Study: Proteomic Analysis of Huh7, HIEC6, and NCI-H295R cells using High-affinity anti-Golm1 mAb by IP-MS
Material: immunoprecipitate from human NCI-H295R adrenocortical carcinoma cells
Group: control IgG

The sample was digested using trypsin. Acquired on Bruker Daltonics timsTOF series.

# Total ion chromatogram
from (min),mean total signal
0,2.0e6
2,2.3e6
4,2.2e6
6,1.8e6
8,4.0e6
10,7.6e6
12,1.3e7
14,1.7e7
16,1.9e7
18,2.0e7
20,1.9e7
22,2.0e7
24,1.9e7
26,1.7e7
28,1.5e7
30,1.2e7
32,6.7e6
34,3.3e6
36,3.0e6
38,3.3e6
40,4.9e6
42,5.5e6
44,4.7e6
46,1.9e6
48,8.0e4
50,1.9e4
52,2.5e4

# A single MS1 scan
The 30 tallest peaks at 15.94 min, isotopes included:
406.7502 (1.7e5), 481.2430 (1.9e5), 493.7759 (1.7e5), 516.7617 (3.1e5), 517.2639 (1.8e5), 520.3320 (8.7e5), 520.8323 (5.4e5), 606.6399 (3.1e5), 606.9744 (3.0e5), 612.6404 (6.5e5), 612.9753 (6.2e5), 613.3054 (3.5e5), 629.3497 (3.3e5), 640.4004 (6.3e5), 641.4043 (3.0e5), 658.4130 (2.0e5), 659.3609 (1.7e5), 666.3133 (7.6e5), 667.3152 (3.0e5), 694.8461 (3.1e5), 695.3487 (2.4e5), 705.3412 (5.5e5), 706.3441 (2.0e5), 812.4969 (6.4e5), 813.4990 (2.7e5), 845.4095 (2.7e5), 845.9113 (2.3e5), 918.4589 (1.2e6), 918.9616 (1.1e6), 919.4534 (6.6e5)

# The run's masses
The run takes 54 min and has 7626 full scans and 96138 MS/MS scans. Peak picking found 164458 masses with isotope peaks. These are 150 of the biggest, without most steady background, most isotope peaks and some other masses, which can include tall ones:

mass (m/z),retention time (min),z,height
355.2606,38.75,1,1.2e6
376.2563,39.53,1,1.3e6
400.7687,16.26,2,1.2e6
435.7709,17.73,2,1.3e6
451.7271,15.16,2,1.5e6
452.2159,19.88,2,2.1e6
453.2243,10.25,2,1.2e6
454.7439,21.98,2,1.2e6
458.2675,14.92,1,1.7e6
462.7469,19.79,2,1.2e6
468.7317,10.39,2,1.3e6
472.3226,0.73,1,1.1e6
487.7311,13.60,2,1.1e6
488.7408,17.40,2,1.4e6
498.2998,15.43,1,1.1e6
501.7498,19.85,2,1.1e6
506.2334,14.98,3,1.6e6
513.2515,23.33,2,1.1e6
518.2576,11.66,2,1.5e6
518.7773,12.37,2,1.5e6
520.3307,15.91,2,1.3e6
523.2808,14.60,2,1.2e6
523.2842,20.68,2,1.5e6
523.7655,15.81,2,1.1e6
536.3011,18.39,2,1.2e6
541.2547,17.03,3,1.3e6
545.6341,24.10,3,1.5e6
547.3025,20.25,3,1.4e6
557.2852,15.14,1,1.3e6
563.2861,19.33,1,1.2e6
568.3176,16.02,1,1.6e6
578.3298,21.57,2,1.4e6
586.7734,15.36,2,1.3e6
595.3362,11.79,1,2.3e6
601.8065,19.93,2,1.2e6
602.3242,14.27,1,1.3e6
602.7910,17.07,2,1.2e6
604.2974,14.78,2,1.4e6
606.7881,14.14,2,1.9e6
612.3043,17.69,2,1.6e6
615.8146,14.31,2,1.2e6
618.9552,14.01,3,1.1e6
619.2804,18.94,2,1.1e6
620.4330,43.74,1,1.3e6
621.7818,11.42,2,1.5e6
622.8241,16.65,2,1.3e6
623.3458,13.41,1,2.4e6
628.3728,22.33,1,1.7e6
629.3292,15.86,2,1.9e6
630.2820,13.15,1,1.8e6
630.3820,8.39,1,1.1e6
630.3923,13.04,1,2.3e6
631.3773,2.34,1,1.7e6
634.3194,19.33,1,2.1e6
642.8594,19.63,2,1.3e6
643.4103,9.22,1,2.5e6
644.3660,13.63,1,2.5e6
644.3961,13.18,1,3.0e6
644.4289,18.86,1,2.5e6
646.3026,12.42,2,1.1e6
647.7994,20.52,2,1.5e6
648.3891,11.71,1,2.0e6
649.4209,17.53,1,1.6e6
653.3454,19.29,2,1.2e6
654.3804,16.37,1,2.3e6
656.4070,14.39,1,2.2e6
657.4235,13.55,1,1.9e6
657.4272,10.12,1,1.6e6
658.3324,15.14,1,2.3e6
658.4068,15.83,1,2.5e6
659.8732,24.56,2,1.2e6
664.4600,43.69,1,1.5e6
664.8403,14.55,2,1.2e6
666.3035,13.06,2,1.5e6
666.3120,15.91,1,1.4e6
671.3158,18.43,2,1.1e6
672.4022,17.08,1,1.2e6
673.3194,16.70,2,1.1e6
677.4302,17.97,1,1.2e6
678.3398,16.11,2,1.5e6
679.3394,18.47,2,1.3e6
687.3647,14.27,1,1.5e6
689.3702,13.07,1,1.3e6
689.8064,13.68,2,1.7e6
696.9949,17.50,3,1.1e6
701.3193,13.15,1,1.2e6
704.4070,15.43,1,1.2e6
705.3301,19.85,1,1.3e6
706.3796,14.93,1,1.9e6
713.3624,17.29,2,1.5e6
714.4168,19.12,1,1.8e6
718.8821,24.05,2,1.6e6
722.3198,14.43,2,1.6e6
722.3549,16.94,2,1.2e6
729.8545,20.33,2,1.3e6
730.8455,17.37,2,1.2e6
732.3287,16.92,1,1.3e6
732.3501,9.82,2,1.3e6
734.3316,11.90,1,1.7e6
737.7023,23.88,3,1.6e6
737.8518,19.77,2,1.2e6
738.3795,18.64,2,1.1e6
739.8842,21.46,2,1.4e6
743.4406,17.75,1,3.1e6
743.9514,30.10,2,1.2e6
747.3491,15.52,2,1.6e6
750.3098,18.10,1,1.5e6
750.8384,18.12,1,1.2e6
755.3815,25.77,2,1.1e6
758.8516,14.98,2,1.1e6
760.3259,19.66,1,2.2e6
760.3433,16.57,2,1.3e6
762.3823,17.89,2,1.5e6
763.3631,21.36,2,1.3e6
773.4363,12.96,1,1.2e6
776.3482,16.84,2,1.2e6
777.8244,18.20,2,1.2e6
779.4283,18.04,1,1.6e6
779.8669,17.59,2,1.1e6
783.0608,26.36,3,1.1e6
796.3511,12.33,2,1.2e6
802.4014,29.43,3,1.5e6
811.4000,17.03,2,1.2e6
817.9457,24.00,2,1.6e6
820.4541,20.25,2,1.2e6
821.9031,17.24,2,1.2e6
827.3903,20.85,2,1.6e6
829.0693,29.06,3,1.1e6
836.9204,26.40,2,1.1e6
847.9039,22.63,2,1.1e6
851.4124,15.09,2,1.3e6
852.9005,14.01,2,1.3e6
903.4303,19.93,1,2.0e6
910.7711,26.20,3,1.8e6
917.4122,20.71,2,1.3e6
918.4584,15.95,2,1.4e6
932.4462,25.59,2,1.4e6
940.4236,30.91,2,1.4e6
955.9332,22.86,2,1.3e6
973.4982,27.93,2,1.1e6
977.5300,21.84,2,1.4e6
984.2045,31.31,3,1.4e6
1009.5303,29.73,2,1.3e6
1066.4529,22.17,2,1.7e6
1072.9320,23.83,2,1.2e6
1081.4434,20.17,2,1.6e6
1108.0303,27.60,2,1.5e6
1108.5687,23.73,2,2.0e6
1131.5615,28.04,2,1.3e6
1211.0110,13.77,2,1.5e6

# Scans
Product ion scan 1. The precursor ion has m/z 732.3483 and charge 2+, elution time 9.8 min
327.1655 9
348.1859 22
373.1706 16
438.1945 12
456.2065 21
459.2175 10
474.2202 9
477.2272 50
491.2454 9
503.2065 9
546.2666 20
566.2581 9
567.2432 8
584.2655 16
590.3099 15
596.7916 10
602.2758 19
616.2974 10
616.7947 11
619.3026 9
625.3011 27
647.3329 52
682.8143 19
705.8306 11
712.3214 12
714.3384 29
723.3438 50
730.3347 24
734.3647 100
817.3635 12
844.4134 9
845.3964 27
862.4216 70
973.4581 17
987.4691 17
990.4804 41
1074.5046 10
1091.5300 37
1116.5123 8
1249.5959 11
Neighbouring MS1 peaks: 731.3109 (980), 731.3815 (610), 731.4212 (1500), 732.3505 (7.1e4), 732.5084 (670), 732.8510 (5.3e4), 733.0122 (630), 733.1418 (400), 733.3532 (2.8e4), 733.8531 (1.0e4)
Peak assignments:
* 348.1859 = y3 +NSK
* 477.2272 = y4 +E
* 590.3099 = y5 +I
* 647.3329 = y6 +G
* 734.3647 = y7 +S
* 862.4216 = y8 +Q
* 990.4804 = y9 +Q
* 1091.5300 = y10 +T
* 546.2666 = y10^2
* 596.7916 = y11^2 +T
* 1249.5959 = y12 +G
* 625.3011 = y12^2
* 682.8143 = y13^2 +D
* 373.1706 = b4
* 474.2202 = b5 +T
* 602.2758 = b6 +Q
* 730.3347 = b7 +Q
* 817.3635 = b8 +S
* 987.4691 = b10 +GI
* 1116.5123 = b11 +E
* 459.2175 = y4-H2O
* 844.4134 = y8-H2O
* 845.3964 = y8-NH3
* 973.4581 = y9-NH3
* 1074.5046 = y10-NH3
* 616.2974 = y12-H2O^2
* 616.7947 = y12-NH3^2
* 456.2065 = b5-H2O
* 584.2655 = b6-H2O
* 712.3214 = b7-H2O
* 723.3438 = precursor-H2O^2
Possible sequences:
* VDGTTQQSGIENSK [0.99]

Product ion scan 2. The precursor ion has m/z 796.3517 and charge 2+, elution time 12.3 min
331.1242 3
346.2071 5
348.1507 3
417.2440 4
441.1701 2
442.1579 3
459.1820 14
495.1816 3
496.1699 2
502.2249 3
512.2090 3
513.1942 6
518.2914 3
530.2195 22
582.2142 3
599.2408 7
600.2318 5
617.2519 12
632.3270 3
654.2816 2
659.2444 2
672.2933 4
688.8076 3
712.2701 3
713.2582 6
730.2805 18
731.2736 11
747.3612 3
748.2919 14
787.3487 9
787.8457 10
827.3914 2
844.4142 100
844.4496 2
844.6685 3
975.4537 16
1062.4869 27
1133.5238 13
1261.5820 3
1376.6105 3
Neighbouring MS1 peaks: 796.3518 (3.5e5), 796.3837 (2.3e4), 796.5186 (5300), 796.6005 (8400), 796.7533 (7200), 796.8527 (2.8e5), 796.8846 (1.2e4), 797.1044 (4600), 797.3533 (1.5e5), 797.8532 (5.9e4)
Peak assignments:
* 346.2071 = y3 +AQK
* 417.2440 = y4 +A
* 518.2914 = y5 +T
* 747.3612 = y7 +DN
* 844.4142 = y8 +P
* 975.4537 = y9 +M
* 1062.4869 = y10 +S
* 1133.5238 = y11 +A
* 1261.5820 = y12 +Q
* 1376.6105 = y13 +D
* 688.8076 = y13^2
* 331.1242 = b3 +NTD
* 459.1820 = b4 +Q
* 530.2195 = b5 +A
* 617.2519 = b6 +S
* 748.2919 = b7 +M
* 827.3914 = y8-NH3
* 441.1701 = b4-H2O
* 442.1579 = b4-NH3
* 512.2090 = b5-H2O
* 513.1942 = b5-NH3
* 599.2408 = b6-H2O
* 730.2805 = b7-H2O
* 502.2249 = a5
* 787.3487 = precursor-H2O^2
* 787.8457 = precursor-NH3^2
Possible sequences:
* NTDQASMPDNTAAQK [0.99]

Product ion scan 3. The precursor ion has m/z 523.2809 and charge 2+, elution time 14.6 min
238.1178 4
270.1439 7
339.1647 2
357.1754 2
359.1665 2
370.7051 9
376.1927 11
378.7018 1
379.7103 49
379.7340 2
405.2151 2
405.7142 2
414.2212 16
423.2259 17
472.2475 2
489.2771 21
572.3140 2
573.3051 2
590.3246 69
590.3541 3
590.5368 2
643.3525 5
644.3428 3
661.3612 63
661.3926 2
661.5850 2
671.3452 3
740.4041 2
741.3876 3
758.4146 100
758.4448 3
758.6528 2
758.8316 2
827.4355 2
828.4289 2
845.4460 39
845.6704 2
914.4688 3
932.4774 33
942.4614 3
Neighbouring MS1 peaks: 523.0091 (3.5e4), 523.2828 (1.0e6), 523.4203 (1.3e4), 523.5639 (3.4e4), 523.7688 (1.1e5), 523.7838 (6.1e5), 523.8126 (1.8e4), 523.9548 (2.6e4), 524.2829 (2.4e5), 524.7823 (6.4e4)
Peak assignments:
* 376.1927 = y3 +NSR
* 489.2771 = y4 +L
* 590.3246 = y5 +T
* 661.3612 = y6 +A
* 758.4146 = y7 +P
* 379.7103 = y7^2
* 845.4460 = y8 +S
* 423.2259 = y8^2
* 932.4774 = y9 +S
* 359.1665 = y3-NH3
* 472.2475 = y4-NH3
* 572.3140 = y5-H2O
* 643.3525 = y6-H2O
* 740.4041 = y7-H2O
* 741.3876 = y7-NH3
* 370.7051 = y7-H2O^2
* 827.4355 = y8-H2O
* 414.2212 = y8-H2O^2
* 914.4688 = y9-H2O
* 270.1439 = b3-H2O
* 357.1754 = internal-SPAT
Possible sequences:
* LSSPATLNSR [0.99]

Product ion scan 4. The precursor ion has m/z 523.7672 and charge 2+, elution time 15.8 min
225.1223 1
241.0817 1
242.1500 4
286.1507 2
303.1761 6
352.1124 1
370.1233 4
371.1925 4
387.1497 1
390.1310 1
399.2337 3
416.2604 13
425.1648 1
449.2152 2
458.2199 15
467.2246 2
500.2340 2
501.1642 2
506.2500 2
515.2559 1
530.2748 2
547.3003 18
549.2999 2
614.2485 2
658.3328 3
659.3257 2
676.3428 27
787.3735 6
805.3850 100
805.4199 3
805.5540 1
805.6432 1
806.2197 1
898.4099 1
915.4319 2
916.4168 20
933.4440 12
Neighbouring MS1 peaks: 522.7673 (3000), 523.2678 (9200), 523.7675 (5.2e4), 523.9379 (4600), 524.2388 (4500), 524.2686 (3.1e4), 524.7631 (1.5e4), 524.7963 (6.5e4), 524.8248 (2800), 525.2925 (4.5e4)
Peak assignments:
* 303.1761 = y2 +QR
* 416.2604 = y3 +L
* 547.3003 = y4 +M
* 676.3428 = y5 +E
* 805.3850 = y6 +E
* 933.4440 = y7 +Q
* 467.2246 = y7^2
* 242.1500 = b2 +LQ
* 371.1925 = b3 +E
* 500.2340 = b4 +E
* 286.1507 = y2-NH3
* 399.2337 = y3-NH3
* 530.2748 = y4-NH3
* 658.3328 = y5-H2O
* 787.3735 = y6-H2O
* 915.4319 = y7-H2O
* 916.4168 = y7-NH3
* 458.2199 = y7-H2O^2
* 225.1223 = b2-NH3
* 614.2485 = b5-NH3
* 515.2559 = precursor-NH3^2
* 387.1497 = internal-QEE
* 390.1310 = internal-EEM
Possible sequences:
* LQEEMLQR [0.99]

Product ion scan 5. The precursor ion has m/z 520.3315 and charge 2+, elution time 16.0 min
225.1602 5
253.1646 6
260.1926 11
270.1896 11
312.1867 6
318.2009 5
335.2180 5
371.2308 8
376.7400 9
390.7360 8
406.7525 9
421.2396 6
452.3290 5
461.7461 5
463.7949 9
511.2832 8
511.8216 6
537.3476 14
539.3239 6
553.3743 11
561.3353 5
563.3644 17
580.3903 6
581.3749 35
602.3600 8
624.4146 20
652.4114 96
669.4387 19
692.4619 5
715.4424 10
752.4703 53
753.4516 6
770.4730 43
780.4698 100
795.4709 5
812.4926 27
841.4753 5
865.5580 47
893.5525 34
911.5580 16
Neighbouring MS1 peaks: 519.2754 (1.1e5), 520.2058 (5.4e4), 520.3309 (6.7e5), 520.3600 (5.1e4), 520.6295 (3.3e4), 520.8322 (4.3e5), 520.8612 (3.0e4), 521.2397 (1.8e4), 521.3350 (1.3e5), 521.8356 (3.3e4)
Peak assignments:
* 260.1926 = y2 +LK
* 770.4730 = y7
* 463.7949 = y8^2 +R
* 270.1896 = b2 +LR
* 581.3749 = b5 +PIT
* 652.4114 = b6 +A
* 780.4698 = b7 +Q
* 390.7360 = b7^2
* 893.5525 = b8 +L
* 371.2308 = y3-NH3
* 752.4703 = y7-H2O
* 753.4516 = y7-NH3
* 253.1646 = b2-NH3
* 563.3644 = b5-H2O
* 624.4146 = a6
* 865.5580 = a8
* 511.8216 = precursor-NH3^2
* 511.2832 = internal-PITAQ
Possible sequences:
* LRPITAQLK [0.99]

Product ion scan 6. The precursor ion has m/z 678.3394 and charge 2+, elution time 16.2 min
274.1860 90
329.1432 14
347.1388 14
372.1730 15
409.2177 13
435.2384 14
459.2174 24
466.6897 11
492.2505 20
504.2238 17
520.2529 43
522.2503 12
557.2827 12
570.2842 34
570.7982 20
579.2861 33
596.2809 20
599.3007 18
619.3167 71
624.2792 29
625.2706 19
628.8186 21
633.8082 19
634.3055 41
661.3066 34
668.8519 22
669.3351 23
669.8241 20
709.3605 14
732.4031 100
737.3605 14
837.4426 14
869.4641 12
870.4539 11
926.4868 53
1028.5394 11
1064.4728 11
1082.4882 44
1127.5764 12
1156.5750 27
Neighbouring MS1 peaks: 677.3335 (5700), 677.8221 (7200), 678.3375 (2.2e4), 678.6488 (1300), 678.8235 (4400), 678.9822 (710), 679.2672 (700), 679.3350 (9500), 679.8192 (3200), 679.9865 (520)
Peak assignments:
* 274.1860 = y2 +VR
* 520.2529 = y4 +MD
* 619.3167 = y5 +V
* 732.4031 = y6 +L
* 869.4641 = y7 +H
* 435.2384 = y7^2
* 926.4868 = y8 +G
* 1156.5750 = y10 +ET
* 329.1432 = b3 +AQE
* 624.2792 = b6 +TGH
* 737.3605 = b7 +L
* 1082.4882 = b10 +VMD
* 570.2842 = y10-NH3^2
* 633.8082 = y11-H2O^2
* 634.3055 = y11-NH3^2
* 1064.4728 = b10-H2O
* 596.2809 = a6
* 709.3605 = a7
* 669.3351 = precursor-H2O^2
* 669.8241 = precursor-NH3^2
* 409.2177 = internal-TGHL
Possible sequences:
* AQETGHLVMDVR [0.99]

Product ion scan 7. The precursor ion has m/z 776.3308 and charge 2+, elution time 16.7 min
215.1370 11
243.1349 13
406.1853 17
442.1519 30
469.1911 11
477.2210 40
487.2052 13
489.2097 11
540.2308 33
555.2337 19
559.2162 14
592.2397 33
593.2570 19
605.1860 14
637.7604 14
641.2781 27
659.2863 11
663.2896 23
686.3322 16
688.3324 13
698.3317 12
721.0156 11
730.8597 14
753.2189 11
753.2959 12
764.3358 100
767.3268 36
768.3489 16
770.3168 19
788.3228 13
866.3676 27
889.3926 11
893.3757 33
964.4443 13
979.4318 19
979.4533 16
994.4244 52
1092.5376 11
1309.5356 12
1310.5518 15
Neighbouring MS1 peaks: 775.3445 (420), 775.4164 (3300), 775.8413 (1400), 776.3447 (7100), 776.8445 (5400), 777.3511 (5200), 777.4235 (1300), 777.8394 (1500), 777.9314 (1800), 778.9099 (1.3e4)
Peak assignments:
* 764.3358 = y7
* 893.3757 = y8 +E
* 994.4244 = y9 +T
* 1309.5356 = y12 +DEA
* 243.1349 = b2 +EL
* 487.2052 = b4 +DE
* 659.2863 = b6 +AT
* 788.3228 = b7 +E
* 489.2097 = y9-NH3^2
* 469.1911 = b4-H2O
* 540.2308 = b5-H2O
* 641.2781 = b6-H2O
* 770.3168 = b7-H2O
* 215.1370 = a2
* 767.3268 = precursor-H2O^2
Possible sequences:
* ELDEATESNEAMGR [0.90]

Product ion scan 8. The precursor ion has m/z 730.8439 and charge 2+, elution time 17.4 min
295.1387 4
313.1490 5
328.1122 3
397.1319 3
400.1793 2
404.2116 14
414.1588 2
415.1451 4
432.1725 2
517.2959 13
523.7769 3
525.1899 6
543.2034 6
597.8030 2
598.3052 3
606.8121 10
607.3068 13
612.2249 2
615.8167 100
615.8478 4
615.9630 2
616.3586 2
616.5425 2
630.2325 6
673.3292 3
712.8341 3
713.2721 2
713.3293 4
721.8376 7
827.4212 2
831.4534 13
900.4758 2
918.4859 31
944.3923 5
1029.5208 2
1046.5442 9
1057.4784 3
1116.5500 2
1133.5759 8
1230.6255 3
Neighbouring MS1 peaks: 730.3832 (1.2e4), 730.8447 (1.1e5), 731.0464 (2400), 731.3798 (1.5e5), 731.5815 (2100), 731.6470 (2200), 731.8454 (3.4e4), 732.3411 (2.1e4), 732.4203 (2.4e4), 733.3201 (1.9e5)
Peak assignments:
* 404.2116 = y4
* 517.2959 = y5 +L
* 616.3586 = y6 +V
* 831.4534 = y8 +TN
* 918.4859 = y9 +S
* 1046.5442 = y10 +Q
* 523.7769 = y10^2
* 1133.5759 = y11 +S
* 1230.6255 = y12 +P
* 615.8167 = y12^2
* 673.3292 = y13^2 +D
* 328.1122 = b3 +DDP
* 415.1451 = b4 +S
* 543.2034 = b5 +Q
* 630.2325 = b6 +S
* 944.3923 = b9 +TNV
* 1057.4784 = b10 +L
* 900.4758 = y9-H2O
* 1029.5208 = y10-NH3
* 1116.5500 = y11-NH3
* 606.8121 = y12-H2O^2
* 607.3068 = y12-NH3^2
* 397.1319 = b4-H2O
* 525.1899 = b5-H2O
* 612.2249 = b6-H2O
* 713.2721 = b7-H2O
* 721.8376 = precursor-H2O^2
* 295.1387 = internal-PSQ-H2O
* 313.1490 = internal-PSQ
* 400.1793 = internal-PSQS
Possible sequences:
* DDPSQSTNVLGEAK [0.99]

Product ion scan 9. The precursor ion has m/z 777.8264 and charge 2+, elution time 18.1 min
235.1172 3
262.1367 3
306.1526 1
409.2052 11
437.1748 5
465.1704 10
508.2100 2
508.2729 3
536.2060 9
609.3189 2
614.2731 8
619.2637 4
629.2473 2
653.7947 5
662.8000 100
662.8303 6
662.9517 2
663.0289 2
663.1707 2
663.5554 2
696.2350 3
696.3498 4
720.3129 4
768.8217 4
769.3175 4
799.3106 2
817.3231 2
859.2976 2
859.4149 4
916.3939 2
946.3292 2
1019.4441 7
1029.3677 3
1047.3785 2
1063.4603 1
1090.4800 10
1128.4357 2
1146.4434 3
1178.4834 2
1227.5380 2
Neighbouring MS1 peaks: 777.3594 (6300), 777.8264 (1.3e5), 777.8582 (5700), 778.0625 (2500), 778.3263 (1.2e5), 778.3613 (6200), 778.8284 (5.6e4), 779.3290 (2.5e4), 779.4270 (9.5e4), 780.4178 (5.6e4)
Peak assignments:
* 262.1367 = y2 +DK
* 409.2052 = y3 +F
* 508.2729 = y4 +V
* 609.3189 = y5 +T
* 696.3498 = y6 +S
* 859.4149 = y7 +Y
* 1019.4441 = y8 +C[+57.0215]
* 1090.4800 = y9 +A
* 1227.5380 = y10 +H
* 614.2731 = y10^2
* 662.8000 = y11^2 +P
* 720.3129 = y12^2 +D
* 465.1704 = b4
* 536.2060 = b5 +A
* 696.2350 = b6 +C[+57.0215]
* 859.2976 = b7 +Y
* 946.3292 = b8 +S
* 1047.3785 = b9 +T
* 1146.4434 = b10 +V
* 653.7947 = y11-H2O^2
* 1029.3677 = b9-H2O
* 1128.4357 = b10-H2O
* 437.1748 = a4
* 508.2100 = a5
* 768.8217 = precursor-H2O^2
* 769.3175 = precursor-NH3^2
* 235.1172 = internal-PH
* 306.1526 = internal-PHA
* 629.2473 = internal-PHAC[+57.0215]Y
Possible sequences:
* DDPHAC[+57.0215]YSTVFDK [0.99]

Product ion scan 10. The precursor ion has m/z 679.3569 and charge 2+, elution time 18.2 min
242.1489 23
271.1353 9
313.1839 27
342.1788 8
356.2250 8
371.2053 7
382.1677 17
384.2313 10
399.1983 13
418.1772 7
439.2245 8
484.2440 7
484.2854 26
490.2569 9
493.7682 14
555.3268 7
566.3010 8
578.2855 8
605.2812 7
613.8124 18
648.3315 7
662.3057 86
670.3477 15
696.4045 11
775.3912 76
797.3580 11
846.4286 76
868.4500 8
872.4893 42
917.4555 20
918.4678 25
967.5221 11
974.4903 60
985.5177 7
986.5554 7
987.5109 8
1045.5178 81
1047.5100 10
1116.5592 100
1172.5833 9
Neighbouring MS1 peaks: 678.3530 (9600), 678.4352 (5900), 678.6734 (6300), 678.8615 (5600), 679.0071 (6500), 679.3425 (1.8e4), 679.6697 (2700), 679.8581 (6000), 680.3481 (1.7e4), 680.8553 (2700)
Peak assignments:
* 490.2569 = y4
* 605.2812 = y5 +D
* 662.3057 = y6 +G
* 775.3912 = y7 +L
* 846.4286 = y8 +A
* 917.4555 = y9 +A
* 974.4903 = y10 +G
* 1045.5178 = y11 +A
* 1116.5592 = y12 +A
* 242.1489 = b2 +LQ
* 313.1839 = b3 +A
* 384.2313 = b4 +A
* 696.4045 = b8
* 868.4500 = b10 +GD
* 967.5221 = b11 +V
* 613.8124 = y13-H2O^2
* 566.3010 = b7-NH3
* 356.2250 = a4
* 670.3477 = precursor-H2O^2
Possible sequences:
* LQAAGAALGDVSER [0.99]

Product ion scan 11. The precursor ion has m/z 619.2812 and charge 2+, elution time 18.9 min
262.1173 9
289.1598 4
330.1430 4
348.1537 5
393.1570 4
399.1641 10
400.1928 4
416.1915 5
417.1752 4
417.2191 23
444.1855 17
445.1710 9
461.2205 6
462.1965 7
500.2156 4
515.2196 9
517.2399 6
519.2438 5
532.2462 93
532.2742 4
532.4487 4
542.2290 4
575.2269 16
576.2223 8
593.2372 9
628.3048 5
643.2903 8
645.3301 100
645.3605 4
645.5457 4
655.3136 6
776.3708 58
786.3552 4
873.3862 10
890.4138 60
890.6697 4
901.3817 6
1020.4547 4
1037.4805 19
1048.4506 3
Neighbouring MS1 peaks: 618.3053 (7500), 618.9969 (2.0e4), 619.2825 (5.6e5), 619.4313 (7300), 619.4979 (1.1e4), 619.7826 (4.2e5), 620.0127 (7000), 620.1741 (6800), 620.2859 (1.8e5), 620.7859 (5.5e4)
Peak assignments:
* 289.1598 = y2 +NR
* 417.2191 = y3 +Q
* 532.2462 = y4 +D
* 645.3301 = y5 +I
* 776.3708 = y6 +M
* 890.4138 = y7 +N
* 1037.4805 = y8 +F
* 519.2438 = y8^2
* 348.1537 = b3 +EAF
* 462.1965 = b4 +N
* 593.2372 = b5 +M
* 400.1928 = y3-NH3
* 515.2196 = y4-NH3
* 628.3048 = y5-NH3
* 873.3862 = y7-NH3
* 1020.4547 = y8-NH3
* 330.1430 = b3-H2O
* 444.1855 = b4-H2O
* 445.1710 = b4-NH3
* 575.2269 = b5-H2O
* 262.1173 = internal-FN
* 393.1570 = internal-FNM
Possible sequences:
* EAFNMIDQNR [0.99]

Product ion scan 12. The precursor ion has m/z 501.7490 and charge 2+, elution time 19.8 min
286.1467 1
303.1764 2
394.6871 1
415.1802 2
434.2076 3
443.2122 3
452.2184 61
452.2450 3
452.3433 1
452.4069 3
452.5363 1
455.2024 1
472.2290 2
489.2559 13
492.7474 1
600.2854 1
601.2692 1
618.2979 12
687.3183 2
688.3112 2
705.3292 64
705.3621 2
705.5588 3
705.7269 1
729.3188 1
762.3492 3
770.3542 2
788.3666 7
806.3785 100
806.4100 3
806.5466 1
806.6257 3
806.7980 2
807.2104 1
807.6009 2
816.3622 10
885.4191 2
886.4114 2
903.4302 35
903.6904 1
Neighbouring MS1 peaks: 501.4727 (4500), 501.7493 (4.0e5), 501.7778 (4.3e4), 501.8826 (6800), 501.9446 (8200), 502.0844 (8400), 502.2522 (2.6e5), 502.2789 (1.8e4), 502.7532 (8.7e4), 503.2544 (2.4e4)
Peak assignments:
* 303.1764 = y2 +QR
* 489.2559 = y3 +W
* 618.2979 = y4 +E
* 705.3292 = y5 +S
* 806.3785 = y6 +T
* 903.4302 = y7 +P
* 452.2184 = y7^2
* 286.1467 = y2-NH3
* 472.2290 = y3-NH3
* 600.2854 = y4-H2O
* 601.2692 = y4-NH3
* 687.3183 = y5-H2O
* 788.3666 = y6-H2O
* 394.6871 = y6-H2O^2
* 885.4191 = y7-H2O
* 886.4114 = y7-NH3
* 443.2122 = y7-H2O^2
* 492.7474 = precursor-H2O^2
* 415.1802 = internal-PTSE
* 729.3188 = internal-PTSEWQ
Possible sequences:
* VPTSEWQR [0.99]

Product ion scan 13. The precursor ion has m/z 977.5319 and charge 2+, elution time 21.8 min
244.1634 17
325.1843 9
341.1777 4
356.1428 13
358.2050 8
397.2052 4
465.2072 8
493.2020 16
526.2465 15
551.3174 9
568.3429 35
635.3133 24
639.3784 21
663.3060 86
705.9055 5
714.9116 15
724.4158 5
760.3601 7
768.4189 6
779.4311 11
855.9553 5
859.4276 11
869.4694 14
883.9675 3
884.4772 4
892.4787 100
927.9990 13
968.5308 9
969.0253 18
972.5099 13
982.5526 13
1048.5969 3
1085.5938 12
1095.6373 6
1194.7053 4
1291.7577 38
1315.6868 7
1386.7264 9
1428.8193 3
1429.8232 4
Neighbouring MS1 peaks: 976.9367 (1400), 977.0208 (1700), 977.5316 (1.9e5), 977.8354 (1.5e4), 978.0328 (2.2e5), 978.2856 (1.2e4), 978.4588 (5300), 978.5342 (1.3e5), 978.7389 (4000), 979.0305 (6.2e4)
Peak assignments:
* 244.1634 = y2 +PK
* 358.2050 = y3 +N
* 568.3429 = y5 +PL
* 639.3784 = y6 +A
* 768.4189 = y7 +E
* 869.4694 = y8 +T
* 982.5526 = y9 +L
* 1095.6373 = y10 +L
* 1194.7053 = y11 +V
* 1291.7577 = y12 +P
* 1428.8193 = y13 +H
* 714.9116 = y13^2
* 779.4311 = y14^2 +E
* 892.4787 = y16^2 +PE
* 927.9990 = y17^2 +A
* 397.2052 = b4
* 526.2465 = b5 +E
* 663.3060 = b6 +H
* 760.3601 = b7 +P
* 859.4276 = b8 +V
* 972.5099 = b9 +L
* 1085.5938 = b10 +L
* 1315.6868 = b12 +TE
* 1386.7264 = b13 +A
* 855.9553 = b16^2 +PLN
* 341.1777 = y3-NH3
* 551.3174 = y5-NH3
* 705.9055 = y13-H2O^2
* 883.9675 = y16-NH3^2
* 635.3133 = a6
* 968.5308 = precursor-H2O^2
* 969.0253 = precursor-NH3^2
* 325.1843 = internal-PLN
* 356.1428 = internal-PEE
* 493.2020 = internal-PEEH
* 884.4772 = y16-NH3^2 13C
* 1429.8232 = y13 13C
Possible sequences:
* VAPEEHPVLLTEAPLNPK [0.99]

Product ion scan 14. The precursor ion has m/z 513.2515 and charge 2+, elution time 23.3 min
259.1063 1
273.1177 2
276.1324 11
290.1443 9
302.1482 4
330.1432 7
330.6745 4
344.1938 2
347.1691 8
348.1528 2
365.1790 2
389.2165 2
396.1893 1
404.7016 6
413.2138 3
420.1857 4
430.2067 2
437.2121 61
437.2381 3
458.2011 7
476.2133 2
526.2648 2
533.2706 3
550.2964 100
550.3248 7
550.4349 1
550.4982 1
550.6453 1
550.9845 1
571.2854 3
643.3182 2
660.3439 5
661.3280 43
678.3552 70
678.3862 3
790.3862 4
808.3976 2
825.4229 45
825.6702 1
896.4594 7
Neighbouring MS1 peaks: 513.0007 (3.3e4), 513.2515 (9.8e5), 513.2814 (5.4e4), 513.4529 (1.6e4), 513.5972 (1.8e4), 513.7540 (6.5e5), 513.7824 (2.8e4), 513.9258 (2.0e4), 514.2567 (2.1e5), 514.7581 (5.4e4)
Peak assignments:
* 290.1443 = y2 +DR
* 437.2121 = y3 +F
* 550.2964 = y4 +L
* 678.3552 = y5 +Q
* 825.4229 = y6 +F
* 413.2138 = y6^2
* 896.4594 = y7 +A
* 348.1528 = b3 +EAF
* 476.2133 = b4 +Q
* 273.1177 = y2-NH3
* 420.1857 = y3-NH3
* 533.2706 = y4-NH3
* 660.3439 = y5-H2O
* 661.3280 = y5-NH3
* 330.6745 = y5-H2O^2
* 808.3976 = y6-NH3
* 404.7016 = y6-NH3^2
* 330.1432 = b3-H2O
* 458.2011 = b4-H2O
* 571.2854 = b5-H2O
* 276.1324 = internal-FQ
* 347.1691 = internal-AFQ
* 389.2165 = internal-FQL
Possible sequences:
* EAFQLFDR [0.99]

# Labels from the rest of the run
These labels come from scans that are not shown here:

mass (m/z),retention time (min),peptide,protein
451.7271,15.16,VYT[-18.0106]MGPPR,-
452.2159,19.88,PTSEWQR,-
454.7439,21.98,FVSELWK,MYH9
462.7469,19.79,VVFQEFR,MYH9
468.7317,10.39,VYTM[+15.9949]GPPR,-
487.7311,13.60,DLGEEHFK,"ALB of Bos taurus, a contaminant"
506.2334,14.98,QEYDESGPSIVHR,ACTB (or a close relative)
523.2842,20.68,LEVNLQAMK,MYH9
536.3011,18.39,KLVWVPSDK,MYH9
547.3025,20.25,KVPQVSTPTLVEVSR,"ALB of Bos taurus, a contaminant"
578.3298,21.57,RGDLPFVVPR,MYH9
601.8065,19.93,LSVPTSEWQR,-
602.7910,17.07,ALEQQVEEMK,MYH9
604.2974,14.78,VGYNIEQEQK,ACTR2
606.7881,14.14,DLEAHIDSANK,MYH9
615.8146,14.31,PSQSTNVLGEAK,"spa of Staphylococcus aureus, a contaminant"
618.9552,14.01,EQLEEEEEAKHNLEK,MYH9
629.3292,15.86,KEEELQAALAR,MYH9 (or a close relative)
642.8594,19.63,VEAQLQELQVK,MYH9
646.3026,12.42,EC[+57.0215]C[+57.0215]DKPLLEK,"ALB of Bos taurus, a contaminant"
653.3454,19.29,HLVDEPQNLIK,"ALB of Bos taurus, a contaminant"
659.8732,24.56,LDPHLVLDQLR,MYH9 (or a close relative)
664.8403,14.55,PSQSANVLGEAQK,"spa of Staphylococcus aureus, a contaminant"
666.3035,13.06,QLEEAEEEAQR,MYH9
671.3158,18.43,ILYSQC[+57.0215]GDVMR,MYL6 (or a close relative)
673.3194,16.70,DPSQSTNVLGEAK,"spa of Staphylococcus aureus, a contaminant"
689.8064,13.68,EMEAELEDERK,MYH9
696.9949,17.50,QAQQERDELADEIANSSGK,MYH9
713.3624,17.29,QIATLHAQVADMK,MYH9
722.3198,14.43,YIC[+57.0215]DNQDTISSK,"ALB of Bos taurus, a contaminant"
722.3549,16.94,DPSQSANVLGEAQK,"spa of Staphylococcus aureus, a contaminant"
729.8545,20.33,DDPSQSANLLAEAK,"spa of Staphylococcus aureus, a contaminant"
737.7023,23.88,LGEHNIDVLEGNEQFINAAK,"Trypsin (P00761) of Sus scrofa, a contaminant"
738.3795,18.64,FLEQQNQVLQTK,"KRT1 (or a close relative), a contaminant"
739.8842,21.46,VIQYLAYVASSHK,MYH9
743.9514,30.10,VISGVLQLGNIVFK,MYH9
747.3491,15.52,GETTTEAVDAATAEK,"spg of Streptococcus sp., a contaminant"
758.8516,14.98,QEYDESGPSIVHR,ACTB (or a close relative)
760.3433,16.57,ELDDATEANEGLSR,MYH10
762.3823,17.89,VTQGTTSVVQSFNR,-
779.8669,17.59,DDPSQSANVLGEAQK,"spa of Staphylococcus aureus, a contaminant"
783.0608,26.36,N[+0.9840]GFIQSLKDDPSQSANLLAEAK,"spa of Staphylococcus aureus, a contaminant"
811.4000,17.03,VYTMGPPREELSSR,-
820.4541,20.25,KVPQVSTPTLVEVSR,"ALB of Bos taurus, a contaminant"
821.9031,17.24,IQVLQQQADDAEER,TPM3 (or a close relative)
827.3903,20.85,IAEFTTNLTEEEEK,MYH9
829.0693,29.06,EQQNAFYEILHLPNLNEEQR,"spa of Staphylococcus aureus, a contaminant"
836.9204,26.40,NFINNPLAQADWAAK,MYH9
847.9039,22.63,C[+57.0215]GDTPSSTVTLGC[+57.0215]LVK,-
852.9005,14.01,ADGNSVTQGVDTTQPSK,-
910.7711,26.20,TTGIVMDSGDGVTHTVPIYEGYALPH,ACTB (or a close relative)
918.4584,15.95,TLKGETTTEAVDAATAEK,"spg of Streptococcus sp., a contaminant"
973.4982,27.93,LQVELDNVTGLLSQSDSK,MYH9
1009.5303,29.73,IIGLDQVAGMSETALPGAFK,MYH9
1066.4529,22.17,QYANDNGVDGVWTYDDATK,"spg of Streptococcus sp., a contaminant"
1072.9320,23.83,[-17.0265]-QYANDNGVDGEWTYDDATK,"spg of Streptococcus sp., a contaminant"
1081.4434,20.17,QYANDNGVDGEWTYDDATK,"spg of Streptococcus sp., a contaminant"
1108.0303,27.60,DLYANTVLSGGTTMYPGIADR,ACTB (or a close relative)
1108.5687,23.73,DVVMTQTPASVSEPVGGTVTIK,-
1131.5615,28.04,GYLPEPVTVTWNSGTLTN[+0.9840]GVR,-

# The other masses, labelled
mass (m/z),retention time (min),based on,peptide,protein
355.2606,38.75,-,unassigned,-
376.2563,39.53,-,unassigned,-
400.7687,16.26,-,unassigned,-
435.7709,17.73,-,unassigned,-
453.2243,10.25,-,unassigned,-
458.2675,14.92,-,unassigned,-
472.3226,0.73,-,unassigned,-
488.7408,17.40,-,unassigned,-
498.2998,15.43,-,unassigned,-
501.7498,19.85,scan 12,VPTSEWQR,-
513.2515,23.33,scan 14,EAFQLFDR,MYL6
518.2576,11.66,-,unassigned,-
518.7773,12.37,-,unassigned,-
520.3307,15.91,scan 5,LRPITAQLK,DOCK7
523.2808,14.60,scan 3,LSSPATLNSR,"Trypsin (P00761) of Sus scrofa, a contaminant"
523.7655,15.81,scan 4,LQEEMLQR,VIM
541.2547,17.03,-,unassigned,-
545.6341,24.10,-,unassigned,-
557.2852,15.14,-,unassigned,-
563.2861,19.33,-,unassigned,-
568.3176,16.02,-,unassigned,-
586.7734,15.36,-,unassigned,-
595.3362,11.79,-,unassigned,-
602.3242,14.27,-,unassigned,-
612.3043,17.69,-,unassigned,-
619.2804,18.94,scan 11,EAFNMIDQNR,MYL12A (or a close relative)
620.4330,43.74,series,"probably an ethoxylated polymer, in a series 44.026 Da apart in neutral mass",-
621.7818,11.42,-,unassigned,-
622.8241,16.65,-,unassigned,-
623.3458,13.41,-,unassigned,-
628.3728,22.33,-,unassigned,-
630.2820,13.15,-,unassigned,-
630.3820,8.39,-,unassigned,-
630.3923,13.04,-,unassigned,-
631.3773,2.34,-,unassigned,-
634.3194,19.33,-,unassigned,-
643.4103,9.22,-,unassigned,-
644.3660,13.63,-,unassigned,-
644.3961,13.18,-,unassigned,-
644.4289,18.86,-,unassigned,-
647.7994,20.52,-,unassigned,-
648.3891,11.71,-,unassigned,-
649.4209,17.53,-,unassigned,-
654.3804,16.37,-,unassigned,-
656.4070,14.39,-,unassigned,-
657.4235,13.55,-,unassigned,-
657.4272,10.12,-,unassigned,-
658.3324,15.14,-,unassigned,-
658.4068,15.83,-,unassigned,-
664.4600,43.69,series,"probably an ethoxylated polymer, in a series 44.026 Da apart in neutral mass",-
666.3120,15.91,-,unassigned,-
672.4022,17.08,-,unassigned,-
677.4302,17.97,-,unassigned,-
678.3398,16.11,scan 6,AQETGHLVMDVR,LMO7
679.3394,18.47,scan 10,LQAAGAALGDVSER,DENND1A
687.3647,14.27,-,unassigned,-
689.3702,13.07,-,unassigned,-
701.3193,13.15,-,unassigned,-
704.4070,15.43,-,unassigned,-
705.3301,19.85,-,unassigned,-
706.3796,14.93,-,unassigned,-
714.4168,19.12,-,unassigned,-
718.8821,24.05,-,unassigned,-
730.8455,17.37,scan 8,DDPSQSTNVLGEAK,"spa of Staphylococcus aureus, a contaminant"
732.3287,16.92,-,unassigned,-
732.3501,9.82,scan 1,VDGTTQQSGIENSK,-
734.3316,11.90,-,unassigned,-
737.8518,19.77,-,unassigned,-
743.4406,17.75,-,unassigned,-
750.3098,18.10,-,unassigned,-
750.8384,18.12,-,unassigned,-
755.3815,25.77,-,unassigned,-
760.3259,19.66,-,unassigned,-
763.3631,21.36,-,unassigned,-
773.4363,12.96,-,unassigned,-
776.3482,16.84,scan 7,ELDEATESNEAMGR,MYH11
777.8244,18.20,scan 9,DDPHAC[+57.0215]YSTVFDK,"ALB of Bos taurus, a contaminant"
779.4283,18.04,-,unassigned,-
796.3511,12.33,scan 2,NTDQASMPDNTAAQK,MYH9 (or a close relative)
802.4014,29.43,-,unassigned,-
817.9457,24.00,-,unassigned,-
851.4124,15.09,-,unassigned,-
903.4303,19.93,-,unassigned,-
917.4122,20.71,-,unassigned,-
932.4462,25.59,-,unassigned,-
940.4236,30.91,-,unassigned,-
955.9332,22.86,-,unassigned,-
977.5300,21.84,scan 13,VAPEEHPVLLTEAPLNPK,ACTB (or a close relative)
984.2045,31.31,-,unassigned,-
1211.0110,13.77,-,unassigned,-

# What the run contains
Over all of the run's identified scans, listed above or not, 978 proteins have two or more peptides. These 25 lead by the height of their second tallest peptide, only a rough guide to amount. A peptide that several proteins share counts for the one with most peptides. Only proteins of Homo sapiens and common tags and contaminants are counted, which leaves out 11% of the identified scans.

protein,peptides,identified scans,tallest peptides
"Myosin-9 (MYH9, P35579)",417,2987,1.9e6 1.9e6 1.7e6
"Actin, cytoplasmic 1 (ACTB, P60709)",139,1013,1.8e6 1.8e6 1.6e6
"Immunoglobulin G-binding protein G (spg, P06654, Streptococcus sp.), a common contaminant",90,732,1.7e6 1.6e6 1.6e6
"Albumin (ALB, P02769, Bos taurus), a common contaminant",168,910,1.6e6 1.4e6 1.2e6
"Immunoglobulin G-binding protein A (spa, P38507, Staphylococcus aureus), a common contaminant",141,817,1.3e6 1.2e6 1.2e6
"Trypsin (P00761, Sus scrofa), a common contaminant",40,223,1.8e6 1.2e6 9.8e5
"Myosin light polypeptide 6 (MYL6, P60660)",37,299,1.2e6 1.1e6 1.1e6
"Vimentin (VIM, P08670)",73,377,1.1e6 1.0e6 1.0e6
"Myosin regulatory light chain 12A (MYL12A, P19105)",26,141,1.1e6 9.3e5 6.8e5
"Myosin-10 (MYH10, P35580)",192,887,1.3e6 9.1e5 8.6e5
"Keratin, type II cytoskeletal 1 (KRT1, P04264), a common contaminant",59,209,1.1e6 9.1e5 7.5e5
"Histone H2A type 1-A (H2AC1, Q96QV6) (or a close relative)",5,29,1.1e6 8.5e5 2.8e5
"Histone H4 (H4C1, P62805)",11,46,8.6e5 6.9e5 5.8e5
"Keratin, type I cytoskeletal 9 (KRT9, P35527), a common contaminant",40,172,7.1e5 6.7e5 5.6e5
"Keratin, type I cytoskeletal 10 (KRT10, P13645), a common contaminant",42,136,6.9e5 6.6e5 5.6e5
"Beta-actin-like protein 2 (ACTBL2, Q562R1)",3,19,1.2e6 6.4e5 1.6e4
"Tropomyosin alpha-4 chain (TPM4, P67936)",22,82,6.6e5 6.3e5 5.8e5
"Progranulin (GRN, P28799)",60,224,6.9e5 5.3e5 3.1e5
"Isoform 2 of Tropomyosin alpha-3 chain (TPM3, P06753-2)",13,60,1.2e6 4.9e5 4.7e5
"Small ribosomal subunit protein uS13 (RPS18, P62269)",11,45,5.4e5 4.9e5 4.2e5
"Cytospin-A (SPECC1L, Q69YQ0)",32,42,7.3e5 4.2e5 4.0e4
"Inositol 1,4,5-trisphosphate-gated calcium channel ITPR2 (ITPR2, Q14571)",46,54,6.5e5 4.1e5 3.5e4
"Histone H2B type 1-D (H2BC5, P58876) (or a close relative)",7,31,5.9e5 3.9e5 3.6e5
"Myosin-14 (MYH14, Q7Z406)",116,325,3.9e5 3.7e5 3.7e5
"Tropomodulin-3 (TMOD3, Q9NYL9)",27,108,3.8e5 3.7e5 2.2e5